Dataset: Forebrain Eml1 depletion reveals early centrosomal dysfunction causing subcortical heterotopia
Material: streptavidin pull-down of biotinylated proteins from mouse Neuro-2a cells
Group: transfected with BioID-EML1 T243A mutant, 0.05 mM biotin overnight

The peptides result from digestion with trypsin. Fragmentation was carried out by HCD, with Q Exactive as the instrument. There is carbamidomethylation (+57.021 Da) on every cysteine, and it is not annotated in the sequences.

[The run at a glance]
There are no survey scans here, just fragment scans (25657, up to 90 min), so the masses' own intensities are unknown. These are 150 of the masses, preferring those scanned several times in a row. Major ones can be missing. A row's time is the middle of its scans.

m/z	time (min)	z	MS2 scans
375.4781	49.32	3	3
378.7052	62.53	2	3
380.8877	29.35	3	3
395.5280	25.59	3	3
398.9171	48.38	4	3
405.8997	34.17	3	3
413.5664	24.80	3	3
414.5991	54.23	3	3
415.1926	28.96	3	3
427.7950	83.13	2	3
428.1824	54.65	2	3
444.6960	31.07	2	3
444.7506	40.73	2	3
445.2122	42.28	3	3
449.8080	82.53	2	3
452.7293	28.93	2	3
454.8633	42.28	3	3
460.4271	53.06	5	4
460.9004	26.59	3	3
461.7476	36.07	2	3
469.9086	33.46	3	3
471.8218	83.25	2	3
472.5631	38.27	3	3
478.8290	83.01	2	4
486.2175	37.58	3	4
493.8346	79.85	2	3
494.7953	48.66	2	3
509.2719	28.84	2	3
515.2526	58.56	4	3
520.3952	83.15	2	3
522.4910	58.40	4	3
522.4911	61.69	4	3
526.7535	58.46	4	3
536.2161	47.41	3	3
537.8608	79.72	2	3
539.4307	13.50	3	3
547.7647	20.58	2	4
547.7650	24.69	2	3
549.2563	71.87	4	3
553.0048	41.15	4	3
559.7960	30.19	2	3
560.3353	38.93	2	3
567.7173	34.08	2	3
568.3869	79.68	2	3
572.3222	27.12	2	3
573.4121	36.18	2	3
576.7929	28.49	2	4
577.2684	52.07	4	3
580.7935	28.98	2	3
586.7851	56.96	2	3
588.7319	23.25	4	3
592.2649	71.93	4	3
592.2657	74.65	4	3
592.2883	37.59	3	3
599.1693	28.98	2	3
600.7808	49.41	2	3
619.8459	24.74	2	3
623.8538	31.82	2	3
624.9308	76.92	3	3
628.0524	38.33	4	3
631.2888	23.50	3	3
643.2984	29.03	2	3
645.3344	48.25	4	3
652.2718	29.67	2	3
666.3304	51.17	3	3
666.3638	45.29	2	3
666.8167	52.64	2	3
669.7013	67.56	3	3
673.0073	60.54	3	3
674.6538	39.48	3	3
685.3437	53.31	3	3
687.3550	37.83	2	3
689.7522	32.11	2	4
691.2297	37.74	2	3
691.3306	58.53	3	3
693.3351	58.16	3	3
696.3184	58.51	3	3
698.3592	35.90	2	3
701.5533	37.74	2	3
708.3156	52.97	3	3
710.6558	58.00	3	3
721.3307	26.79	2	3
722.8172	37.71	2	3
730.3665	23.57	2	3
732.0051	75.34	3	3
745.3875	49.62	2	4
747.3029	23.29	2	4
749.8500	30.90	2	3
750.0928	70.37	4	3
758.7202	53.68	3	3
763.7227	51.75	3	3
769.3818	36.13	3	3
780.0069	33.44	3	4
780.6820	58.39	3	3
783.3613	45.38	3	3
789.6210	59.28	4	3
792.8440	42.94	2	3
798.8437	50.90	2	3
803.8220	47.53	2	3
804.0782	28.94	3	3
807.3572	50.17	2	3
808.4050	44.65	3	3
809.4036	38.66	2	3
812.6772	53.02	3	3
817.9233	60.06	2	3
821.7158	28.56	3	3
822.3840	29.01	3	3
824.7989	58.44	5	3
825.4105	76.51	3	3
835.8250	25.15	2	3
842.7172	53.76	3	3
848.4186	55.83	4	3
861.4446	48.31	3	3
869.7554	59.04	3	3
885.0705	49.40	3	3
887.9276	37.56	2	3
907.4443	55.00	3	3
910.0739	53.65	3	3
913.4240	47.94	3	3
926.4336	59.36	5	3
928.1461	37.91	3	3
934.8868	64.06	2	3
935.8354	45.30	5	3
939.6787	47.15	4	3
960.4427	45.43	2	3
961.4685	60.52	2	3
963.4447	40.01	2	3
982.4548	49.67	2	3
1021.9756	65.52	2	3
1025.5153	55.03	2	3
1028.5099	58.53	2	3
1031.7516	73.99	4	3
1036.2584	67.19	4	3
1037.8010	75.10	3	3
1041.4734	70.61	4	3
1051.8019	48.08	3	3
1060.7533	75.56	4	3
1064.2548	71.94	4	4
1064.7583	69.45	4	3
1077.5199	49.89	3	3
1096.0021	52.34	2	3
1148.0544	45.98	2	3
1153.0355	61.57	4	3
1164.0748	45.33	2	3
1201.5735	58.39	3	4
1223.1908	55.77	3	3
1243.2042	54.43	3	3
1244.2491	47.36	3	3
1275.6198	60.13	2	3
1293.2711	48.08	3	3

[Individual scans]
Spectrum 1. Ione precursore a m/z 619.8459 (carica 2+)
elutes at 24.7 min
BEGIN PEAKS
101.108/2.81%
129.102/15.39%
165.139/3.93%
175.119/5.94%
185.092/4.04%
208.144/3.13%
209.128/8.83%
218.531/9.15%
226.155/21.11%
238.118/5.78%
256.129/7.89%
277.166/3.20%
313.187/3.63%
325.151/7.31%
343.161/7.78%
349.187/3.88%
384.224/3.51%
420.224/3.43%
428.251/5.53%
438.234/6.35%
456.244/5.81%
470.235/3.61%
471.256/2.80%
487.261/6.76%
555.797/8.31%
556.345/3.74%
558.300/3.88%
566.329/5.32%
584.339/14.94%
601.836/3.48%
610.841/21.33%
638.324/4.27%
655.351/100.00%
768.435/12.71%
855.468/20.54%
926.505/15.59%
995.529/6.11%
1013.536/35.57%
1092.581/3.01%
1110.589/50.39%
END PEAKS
Best candidate: KPSASLPAPSGAR (confidence 0.99)
Fragment matches: 175.119: y1; 487.261: y5; 558.300: y6; 655.351: y7; 768.435: y8; 855.468: y9; 926.505: y10; 1013.536: y11; 1110.589: y12; 555.797: y12²⁺; 226.155: b2; 313.187: b3; 384.224: b4; 471.256: b5; 584.339: b6; 470.235: y5-NH3; 638.324: y7-NH3; 995.529: y11-H2O; 1092.581: y12-H2O; 208.144: b2-H2O; 209.128: b2-NH3; 566.329: b6-H2O; 101.108: a1; 556.345: a6; 610.841: prec-H2O²⁺; 185.092: internal PS; 238.118: internal PSA-H2O; 256.129: internal PSA; 343.161: internal PSAS; 456.244: internal PSASL

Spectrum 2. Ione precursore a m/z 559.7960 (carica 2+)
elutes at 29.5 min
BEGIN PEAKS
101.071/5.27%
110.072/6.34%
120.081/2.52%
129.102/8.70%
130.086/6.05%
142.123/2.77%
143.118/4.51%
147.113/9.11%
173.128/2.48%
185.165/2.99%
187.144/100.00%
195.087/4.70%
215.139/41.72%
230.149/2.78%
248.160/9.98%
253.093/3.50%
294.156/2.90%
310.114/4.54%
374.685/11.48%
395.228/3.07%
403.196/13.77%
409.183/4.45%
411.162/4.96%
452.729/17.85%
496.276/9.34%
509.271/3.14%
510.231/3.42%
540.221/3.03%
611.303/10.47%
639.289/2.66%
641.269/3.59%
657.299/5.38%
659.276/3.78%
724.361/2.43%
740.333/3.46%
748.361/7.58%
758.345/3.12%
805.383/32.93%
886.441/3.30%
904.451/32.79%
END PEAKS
Best candidate: TLVGHDTFTK (confidence 0.99)
Fragment matches: 147.113: y1; 248.160: y2; 395.228: y3; 496.276: y4; 611.303: y5; 748.361: y6; 374.685: y6²⁺; 805.383: y7; 403.196: y7²⁺; 904.451: y8; 452.729: y8²⁺; 509.271: y9²⁺; 215.139: b2; 724.361: b7; 129.102: y1-H2O; 130.086: y1-NH3; 230.149: y2-H2O; 886.441: y8-H2O; 187.144: a2; 195.087: internal GH; 253.093: internal HD; 294.156: internal VGH; 310.114: internal GHD; 409.183: internal VGHD; 411.162: internal GHDT; 110.072: Imm-H; 120.081: Imm-F

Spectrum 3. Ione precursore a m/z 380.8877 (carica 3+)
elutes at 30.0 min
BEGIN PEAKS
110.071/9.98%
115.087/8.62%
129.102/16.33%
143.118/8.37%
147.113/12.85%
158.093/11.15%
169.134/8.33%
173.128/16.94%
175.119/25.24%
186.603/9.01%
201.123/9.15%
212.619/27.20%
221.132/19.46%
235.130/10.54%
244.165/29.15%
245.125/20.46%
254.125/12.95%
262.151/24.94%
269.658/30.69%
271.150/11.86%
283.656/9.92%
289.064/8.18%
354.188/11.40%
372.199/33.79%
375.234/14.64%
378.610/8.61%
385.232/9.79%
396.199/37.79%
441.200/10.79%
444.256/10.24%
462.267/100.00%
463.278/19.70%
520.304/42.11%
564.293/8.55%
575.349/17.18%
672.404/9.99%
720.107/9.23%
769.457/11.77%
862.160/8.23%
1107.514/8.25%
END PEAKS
Best candidate: TNRPPLSLSR (confidence 0.99)
Fragment matches: 175.119: y1; 262.151: y2; 375.234: y3; 462.267: y4; 575.349: y5; 672.404: y6; 769.457: y7; 385.232: y7²⁺; 463.278: y8²⁺; 520.304: y9²⁺; 372.199: b3; 186.603: b3²⁺; 235.130: b4²⁺; 283.656: b5²⁺; 158.093: y1-NH3; 245.125: y2-NH3; 444.256: y4-H2O; 354.188: b3-H2O; 173.128: internal LS-CO; 201.123: internal LS; 271.150: internal NR

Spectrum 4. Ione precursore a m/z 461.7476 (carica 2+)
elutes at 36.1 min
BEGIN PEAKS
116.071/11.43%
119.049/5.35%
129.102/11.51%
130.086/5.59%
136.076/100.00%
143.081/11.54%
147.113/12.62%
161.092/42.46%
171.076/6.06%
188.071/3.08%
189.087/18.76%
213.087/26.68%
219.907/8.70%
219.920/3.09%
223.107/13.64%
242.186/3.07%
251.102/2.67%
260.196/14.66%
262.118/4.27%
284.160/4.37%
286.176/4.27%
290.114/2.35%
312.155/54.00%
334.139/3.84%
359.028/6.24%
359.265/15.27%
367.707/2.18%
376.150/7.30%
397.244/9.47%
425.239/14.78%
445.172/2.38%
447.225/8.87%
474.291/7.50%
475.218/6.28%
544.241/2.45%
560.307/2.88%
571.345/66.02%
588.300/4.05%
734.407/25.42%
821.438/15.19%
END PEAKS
Best candidate: TSYPDVLK (confidence 0.99)
Fragment matches: 147.113: y1; 260.196: y2; 359.265: y3; 474.291: y4; 571.345: y5; 286.176: y5²⁺; 734.407: y6; 367.707: y6²⁺; 821.438: y7; 189.087: b2; 129.102: y1-H2O; 130.086: y1-NH3; 242.186: y2-H2O; 171.076: b2-H2O; 334.139: b3-H2O; 161.092: a2; 213.087: internal PD; 223.107: internal SY-CO; 251.102: internal SY; 312.155: internal PDV; 376.150: internal YPD; 425.239: internal PDVL; 475.218: internal YPDV; 136.076: Imm-Y

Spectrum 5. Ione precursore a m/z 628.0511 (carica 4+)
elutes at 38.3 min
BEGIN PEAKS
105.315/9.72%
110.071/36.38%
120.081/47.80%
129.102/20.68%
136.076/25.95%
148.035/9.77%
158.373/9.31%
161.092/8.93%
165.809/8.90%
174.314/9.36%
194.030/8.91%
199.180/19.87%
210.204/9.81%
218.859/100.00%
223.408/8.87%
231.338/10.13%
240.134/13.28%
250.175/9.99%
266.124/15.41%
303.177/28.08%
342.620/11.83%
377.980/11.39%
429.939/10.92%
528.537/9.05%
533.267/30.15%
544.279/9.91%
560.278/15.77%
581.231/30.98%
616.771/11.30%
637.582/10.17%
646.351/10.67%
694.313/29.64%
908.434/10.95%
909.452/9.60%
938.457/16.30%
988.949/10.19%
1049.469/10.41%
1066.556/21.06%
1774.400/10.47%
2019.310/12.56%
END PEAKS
Best candidate: HQEGEIFDTEKEKYEITEQR (confidence 0.90)
Fragment matches: 303.177: y2; 533.267: y4; 646.351: y5; 938.457: y7; 1066.556: y8; 908.434: y14²⁺; 266.124: b2; 581.231: b5; 694.313: b6; 110.071: Imm-H; 120.081: Imm-F; 136.076: Imm-Y

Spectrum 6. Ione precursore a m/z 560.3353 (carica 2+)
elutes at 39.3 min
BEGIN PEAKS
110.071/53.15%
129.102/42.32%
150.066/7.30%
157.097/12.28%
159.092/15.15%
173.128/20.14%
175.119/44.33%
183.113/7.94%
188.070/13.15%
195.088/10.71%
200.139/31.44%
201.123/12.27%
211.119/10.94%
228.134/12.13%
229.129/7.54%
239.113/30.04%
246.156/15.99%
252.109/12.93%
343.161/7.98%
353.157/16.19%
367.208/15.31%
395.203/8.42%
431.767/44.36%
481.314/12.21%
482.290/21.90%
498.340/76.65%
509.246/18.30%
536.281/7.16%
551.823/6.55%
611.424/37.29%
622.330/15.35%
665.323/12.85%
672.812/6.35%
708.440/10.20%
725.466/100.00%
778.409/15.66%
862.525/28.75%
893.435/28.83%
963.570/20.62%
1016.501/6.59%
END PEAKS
Best candidate: GVTHNIPLLR (confidence 0.99)
Fragment matches: 175.119: y1; 498.340: y4; 611.424: y5; 725.466: y6; 862.525: y7; 431.767: y7²⁺; 963.570: y8; 482.290: y8²⁺; 157.097: b2; 395.203: b4; 509.246: b5; 622.330: b6; 481.314: y4-NH3; 708.440: y6-NH3; 129.102: a2; 367.208: a4; 551.823: prec-NH3²⁺; 173.128: internal VT-CO; 183.113: internal VT-H2O; 200.139: internal NI-CO; 201.123: internal VT; 211.119: internal TH-CO; 228.134: internal NI; 239.113: internal TH; 252.109: internal HN; 353.157: internal THN; 110.071: Imm-H

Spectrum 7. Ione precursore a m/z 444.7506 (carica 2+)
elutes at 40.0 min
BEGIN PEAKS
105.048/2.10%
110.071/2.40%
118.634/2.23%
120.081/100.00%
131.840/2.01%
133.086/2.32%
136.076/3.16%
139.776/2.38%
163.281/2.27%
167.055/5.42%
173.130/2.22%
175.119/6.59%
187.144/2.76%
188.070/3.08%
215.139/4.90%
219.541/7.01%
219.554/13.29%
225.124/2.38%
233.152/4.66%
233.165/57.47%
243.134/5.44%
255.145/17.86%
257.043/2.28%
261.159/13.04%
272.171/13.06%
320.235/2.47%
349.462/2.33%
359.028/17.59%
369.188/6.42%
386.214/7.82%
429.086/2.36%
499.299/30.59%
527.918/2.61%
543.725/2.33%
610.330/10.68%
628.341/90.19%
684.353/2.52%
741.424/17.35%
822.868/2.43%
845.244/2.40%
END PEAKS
Best candidate: FLELNPR (confidence 0.99)
Fragment matches: 175.119: y1; 272.171: y2; 386.214: y3; 499.299: y4; 628.341: y5; 741.424: y6; 261.159: b2; 255.145: y2-NH3; 369.188: y3-NH3; 610.330: y5-H2O; 233.165: a2; 215.139: internal LE-CO; 225.124: internal LE-H2O; 243.134: internal LE; 120.081: Imm-F

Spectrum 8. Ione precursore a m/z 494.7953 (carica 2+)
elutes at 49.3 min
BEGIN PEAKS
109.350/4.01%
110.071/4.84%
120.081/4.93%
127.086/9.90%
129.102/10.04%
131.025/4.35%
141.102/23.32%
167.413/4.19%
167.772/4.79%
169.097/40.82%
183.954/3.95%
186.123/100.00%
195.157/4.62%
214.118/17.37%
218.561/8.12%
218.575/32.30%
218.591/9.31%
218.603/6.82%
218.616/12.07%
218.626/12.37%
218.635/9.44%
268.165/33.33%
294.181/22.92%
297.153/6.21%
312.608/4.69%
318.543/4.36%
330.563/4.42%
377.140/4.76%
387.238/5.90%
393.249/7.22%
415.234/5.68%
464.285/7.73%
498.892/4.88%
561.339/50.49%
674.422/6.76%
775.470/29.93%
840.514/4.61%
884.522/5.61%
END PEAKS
Best candidate: NVTLPAVFK (confidence 0.99)
Fragment matches: 294.181: y2; 393.249: y3; 464.285: y4; 561.339: y5; 674.422: y6; 775.470: y7; 214.118: b2; 129.102: y1-H2O; 297.153: b3-H2O; 186.123: a2; 141.102: internal PA-CO; 169.097: internal PA; 268.165: internal PAV; 415.234: internal PAVF; 120.081: Imm-F

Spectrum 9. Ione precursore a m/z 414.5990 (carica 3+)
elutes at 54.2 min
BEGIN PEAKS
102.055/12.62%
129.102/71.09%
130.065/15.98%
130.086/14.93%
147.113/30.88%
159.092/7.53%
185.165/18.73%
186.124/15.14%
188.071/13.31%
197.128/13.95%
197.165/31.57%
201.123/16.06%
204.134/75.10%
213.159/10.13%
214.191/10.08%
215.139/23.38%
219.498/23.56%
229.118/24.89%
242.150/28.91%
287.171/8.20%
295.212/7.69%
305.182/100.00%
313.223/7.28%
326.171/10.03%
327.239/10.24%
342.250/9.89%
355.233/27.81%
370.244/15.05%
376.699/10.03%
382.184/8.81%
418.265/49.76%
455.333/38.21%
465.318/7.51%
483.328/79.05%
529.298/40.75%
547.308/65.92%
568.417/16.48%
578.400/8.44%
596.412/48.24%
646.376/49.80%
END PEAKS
Best candidate: KLAGILVELTGK (confidence 0.99)
Fragment matches: 147.113: y1; 204.134: y2; 305.182: y3; 418.265: y4; 547.308: y5; 646.376: y6; 313.223: b3; 370.244: b4; 483.328: b5; 596.412: b6; 129.102: y1-H2O; 130.086: y1-NH3; 186.124: y2-H2O; 287.171: y3-H2O; 201.123: y4-NH3²⁺; 529.298: y5-H2O; 295.212: b3-H2O; 465.318: b5-H2O; 578.400: b6-H2O; 214.191: a2; 342.250: a4; 455.333: a5; 568.417: a6; 185.165: internal LV-CO; 197.128: internal LT-H2O; 213.159: internal LV; 215.139: internal LT; 229.118: internal VE; 242.150: internal LAG; 355.233: internal LAGI; 102.055: Imm-E

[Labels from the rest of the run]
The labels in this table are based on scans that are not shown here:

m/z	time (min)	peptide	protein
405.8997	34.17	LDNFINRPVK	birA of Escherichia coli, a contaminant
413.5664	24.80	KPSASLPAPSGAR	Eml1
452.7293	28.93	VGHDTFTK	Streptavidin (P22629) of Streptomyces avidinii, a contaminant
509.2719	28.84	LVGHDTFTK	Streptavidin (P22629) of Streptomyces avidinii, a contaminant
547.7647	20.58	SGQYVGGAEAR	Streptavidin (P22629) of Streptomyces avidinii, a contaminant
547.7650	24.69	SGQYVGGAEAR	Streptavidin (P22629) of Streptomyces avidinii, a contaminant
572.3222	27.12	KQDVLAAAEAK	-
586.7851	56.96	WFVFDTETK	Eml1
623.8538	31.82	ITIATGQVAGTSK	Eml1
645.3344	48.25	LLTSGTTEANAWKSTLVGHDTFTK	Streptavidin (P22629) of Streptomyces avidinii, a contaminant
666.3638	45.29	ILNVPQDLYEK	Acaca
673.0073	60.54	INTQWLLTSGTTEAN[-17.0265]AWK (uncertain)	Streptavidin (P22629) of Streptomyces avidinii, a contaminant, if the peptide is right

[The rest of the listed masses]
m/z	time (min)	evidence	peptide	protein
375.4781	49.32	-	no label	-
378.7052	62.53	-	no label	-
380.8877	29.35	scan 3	TNRPPLSLSR	Rpl18
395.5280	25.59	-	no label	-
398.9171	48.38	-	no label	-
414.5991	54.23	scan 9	KLAGILVELTGK	birA of Escherichia coli, a contaminant
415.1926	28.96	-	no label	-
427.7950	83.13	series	likely an ethoxylated polymer, in a series 44.026 Da apart in neutral mass	-
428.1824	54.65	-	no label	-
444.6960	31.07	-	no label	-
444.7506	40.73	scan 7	FLELNPR	Acaca (or a close relative)
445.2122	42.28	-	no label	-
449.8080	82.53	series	likely an ethoxylated polymer, in a series 44.026 Da apart in neutral mass	-
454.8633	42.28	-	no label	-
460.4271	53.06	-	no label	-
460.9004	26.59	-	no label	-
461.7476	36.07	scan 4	TSYPDVLK	PRSS1 of Bos taurus, a contaminant
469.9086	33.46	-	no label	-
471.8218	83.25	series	likely an ethoxylated polymer, in a series 44.026 Da apart in neutral mass	-
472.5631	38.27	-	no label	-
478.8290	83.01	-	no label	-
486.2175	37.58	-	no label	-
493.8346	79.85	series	likely an ethoxylated polymer, in a series 44.026 Da apart in neutral mass	-
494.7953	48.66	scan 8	NVTLPAVFK	Rpl4
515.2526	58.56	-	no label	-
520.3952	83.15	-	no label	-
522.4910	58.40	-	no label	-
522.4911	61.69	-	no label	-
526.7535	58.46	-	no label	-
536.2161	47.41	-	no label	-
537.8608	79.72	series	likely an ethoxylated polymer, in a series 44.026 Da apart in neutral mass	-
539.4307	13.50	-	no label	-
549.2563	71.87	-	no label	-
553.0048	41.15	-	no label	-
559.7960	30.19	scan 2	TLVGHDTFTK	Streptavidin (P22629) of Streptomyces avidinii, a contaminant
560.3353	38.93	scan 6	GVTHNIPLLR	Pcca
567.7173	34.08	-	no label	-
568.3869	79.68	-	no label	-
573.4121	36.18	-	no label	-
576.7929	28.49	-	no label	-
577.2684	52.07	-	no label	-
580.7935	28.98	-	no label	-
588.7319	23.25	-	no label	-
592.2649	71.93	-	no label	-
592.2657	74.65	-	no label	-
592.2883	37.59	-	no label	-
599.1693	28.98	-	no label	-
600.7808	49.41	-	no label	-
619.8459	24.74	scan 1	KPSASLPAPSGAR	Eml1
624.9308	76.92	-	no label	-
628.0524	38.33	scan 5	HQEGEIFDTEKEKYEITEQR	Rpl6
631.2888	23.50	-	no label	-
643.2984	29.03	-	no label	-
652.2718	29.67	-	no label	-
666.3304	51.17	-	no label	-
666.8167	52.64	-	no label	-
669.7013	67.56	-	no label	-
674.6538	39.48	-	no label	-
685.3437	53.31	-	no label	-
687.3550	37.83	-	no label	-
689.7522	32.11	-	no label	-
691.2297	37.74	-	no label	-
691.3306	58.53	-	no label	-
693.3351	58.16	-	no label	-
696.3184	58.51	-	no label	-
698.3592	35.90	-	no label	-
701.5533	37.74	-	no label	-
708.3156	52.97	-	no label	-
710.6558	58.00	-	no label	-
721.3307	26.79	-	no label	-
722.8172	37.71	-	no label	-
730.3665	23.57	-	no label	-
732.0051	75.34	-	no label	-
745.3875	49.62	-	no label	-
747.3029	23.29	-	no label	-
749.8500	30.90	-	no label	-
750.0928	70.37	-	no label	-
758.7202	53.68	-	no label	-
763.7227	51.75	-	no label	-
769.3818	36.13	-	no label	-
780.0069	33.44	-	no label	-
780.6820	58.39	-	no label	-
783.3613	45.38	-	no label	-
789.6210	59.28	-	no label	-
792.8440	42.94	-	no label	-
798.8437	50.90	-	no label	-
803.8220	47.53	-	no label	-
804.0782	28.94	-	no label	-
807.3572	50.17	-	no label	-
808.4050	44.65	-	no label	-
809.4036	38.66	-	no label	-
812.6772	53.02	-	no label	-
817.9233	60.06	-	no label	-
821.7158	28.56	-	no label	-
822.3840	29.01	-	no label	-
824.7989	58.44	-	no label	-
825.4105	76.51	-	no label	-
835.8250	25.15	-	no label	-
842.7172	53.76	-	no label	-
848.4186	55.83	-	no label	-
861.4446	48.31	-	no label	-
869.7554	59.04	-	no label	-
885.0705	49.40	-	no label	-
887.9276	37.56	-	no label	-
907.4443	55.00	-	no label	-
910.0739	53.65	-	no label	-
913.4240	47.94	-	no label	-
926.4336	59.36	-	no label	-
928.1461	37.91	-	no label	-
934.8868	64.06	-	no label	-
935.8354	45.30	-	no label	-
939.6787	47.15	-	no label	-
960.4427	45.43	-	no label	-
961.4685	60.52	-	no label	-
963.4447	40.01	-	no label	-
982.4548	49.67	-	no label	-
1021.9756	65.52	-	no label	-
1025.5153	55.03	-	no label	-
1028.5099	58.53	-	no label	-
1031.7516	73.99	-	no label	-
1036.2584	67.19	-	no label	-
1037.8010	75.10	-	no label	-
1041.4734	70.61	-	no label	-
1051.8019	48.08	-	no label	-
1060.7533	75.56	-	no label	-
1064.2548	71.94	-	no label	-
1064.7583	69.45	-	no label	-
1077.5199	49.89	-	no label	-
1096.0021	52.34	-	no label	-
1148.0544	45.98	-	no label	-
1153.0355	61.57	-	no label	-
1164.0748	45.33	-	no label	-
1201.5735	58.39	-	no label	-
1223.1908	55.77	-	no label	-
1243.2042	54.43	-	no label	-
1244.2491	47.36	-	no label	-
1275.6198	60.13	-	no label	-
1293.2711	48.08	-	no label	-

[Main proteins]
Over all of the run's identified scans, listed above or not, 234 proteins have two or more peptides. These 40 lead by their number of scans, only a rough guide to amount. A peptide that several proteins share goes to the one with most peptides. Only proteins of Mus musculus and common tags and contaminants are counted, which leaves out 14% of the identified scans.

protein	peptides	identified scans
Streptavidin (P22629, Streptomyces avidinii), a common contaminant	41	344
Acetyl-CoA carboxylase 1 (Acaca, Q5SWU9)	96	128
Serine protease 1 (PRSS1, P00760, Bos taurus), a common contaminant	38	110
Pyruvate carboxylase, mitochondrial (Pc, Q05920)	56	80
Echinoderm microtubule-associated protein-like 1 (Eml1, Q05BC3)	47	73
Propionyl-CoA carboxylase alpha chain, mitochondrial (Pcca, Q91ZA3)	39	50
Methylcrotonoyl-CoA carboxylase subunit alpha, mitochondrial (Mccc1, Q99MR8)	32	39
Keratin, type II cytoskeletal 1 (KRT1, P04264, Homo sapiens), a common contaminant	30	37
Bifunctional ligase/repressor BirA (birA, P06709, Escherichia coli), a common contaminant	19	32
Echinoderm microtubule-associated protein-like 4 (Eml4, Q3UMY5)	22	27
Putative gag-pol protein (gag-pol, Q1W5W7)	24	26
Large ribosomal subunit protein eL6 (Rpl6, P47911)	17	26
Keratin, type II cytoskeletal 2 epidermal (KRT2, P35908, Homo sapiens), a common contaminant	20	25
Large ribosomal subunit protein uL30 (Rpl7, P14148)	20	23
Keratin, type I cytoskeletal 10 (KRT10, P13645, Homo sapiens), a common contaminant	17	21
Heat shock protein HSP 90-beta (Hsp90ab1, P11499)	18	19
Large ribosomal subunit protein uL4 (Rpl4, Q9D8E6)	16	19
Large ribosomal subunit protein eL8 (Rpl7a, P12970)	15	18
ADP/ATP translocase 1 (Slc25a4, P48962)	15	18
Large ribosomal subunit protein uL18 (Rpl5, P47962)	10	18
Elongation factor 2 (Eef2, P58252)	14	17
Myb-binding protein 1A (Mybbp1a, Q7TPV4)	14	17
Nuclear migration protein nudC (Nudc, O35685)	13	17
Heterogeneous nuclear ribonucleoprotein U (Hnrnpu, Q8VEK3)	16	16
Heat shock cognate 71 kDa protein (Hspa8, P63017)	14	16
Large ribosomal subunit protein eL15 (Rpl15, Q9CZM2)	12	16
Protein RCC2 (Rcc2, Q8BK67)	13	15
Histone H1.2 (H1-2, P15864)	11	15
Actin, cytoplasmic 2 (Actg1, P63260) (or a close relative)	10	15
Valine--tRNA ligase (Vars1, Q9Z1Q9)	14	14
Aspartate aminotransferase, mitochondrial (Got2, P05202)	13	14
Large ribosomal subunit protein uL3 (Rpl3, P27659)	10	14
Histone H1.5 (H1-5, P43276)	12	13
AHNAK nucleoprotein (Ahnak, E9Q616)	12	13
Peptidyl-prolyl cis-trans isomerase G (Ppig, A2AR02)	10	11
Tubulin alpha-1A chain (Tuba1a, P68369) (or a close relative)	10	11
Large ribosomal subunit protein eL18 (Rpl18, P35980)	6	11
Albumin (ALB, P02769, Bos taurus), a common contaminant	10	10
Large ribosomal subunit protein eL13 (Rpl13, P47963)	9	10
Large ribosomal subunit protein uL13 (Rpl13a, P19253)	6	10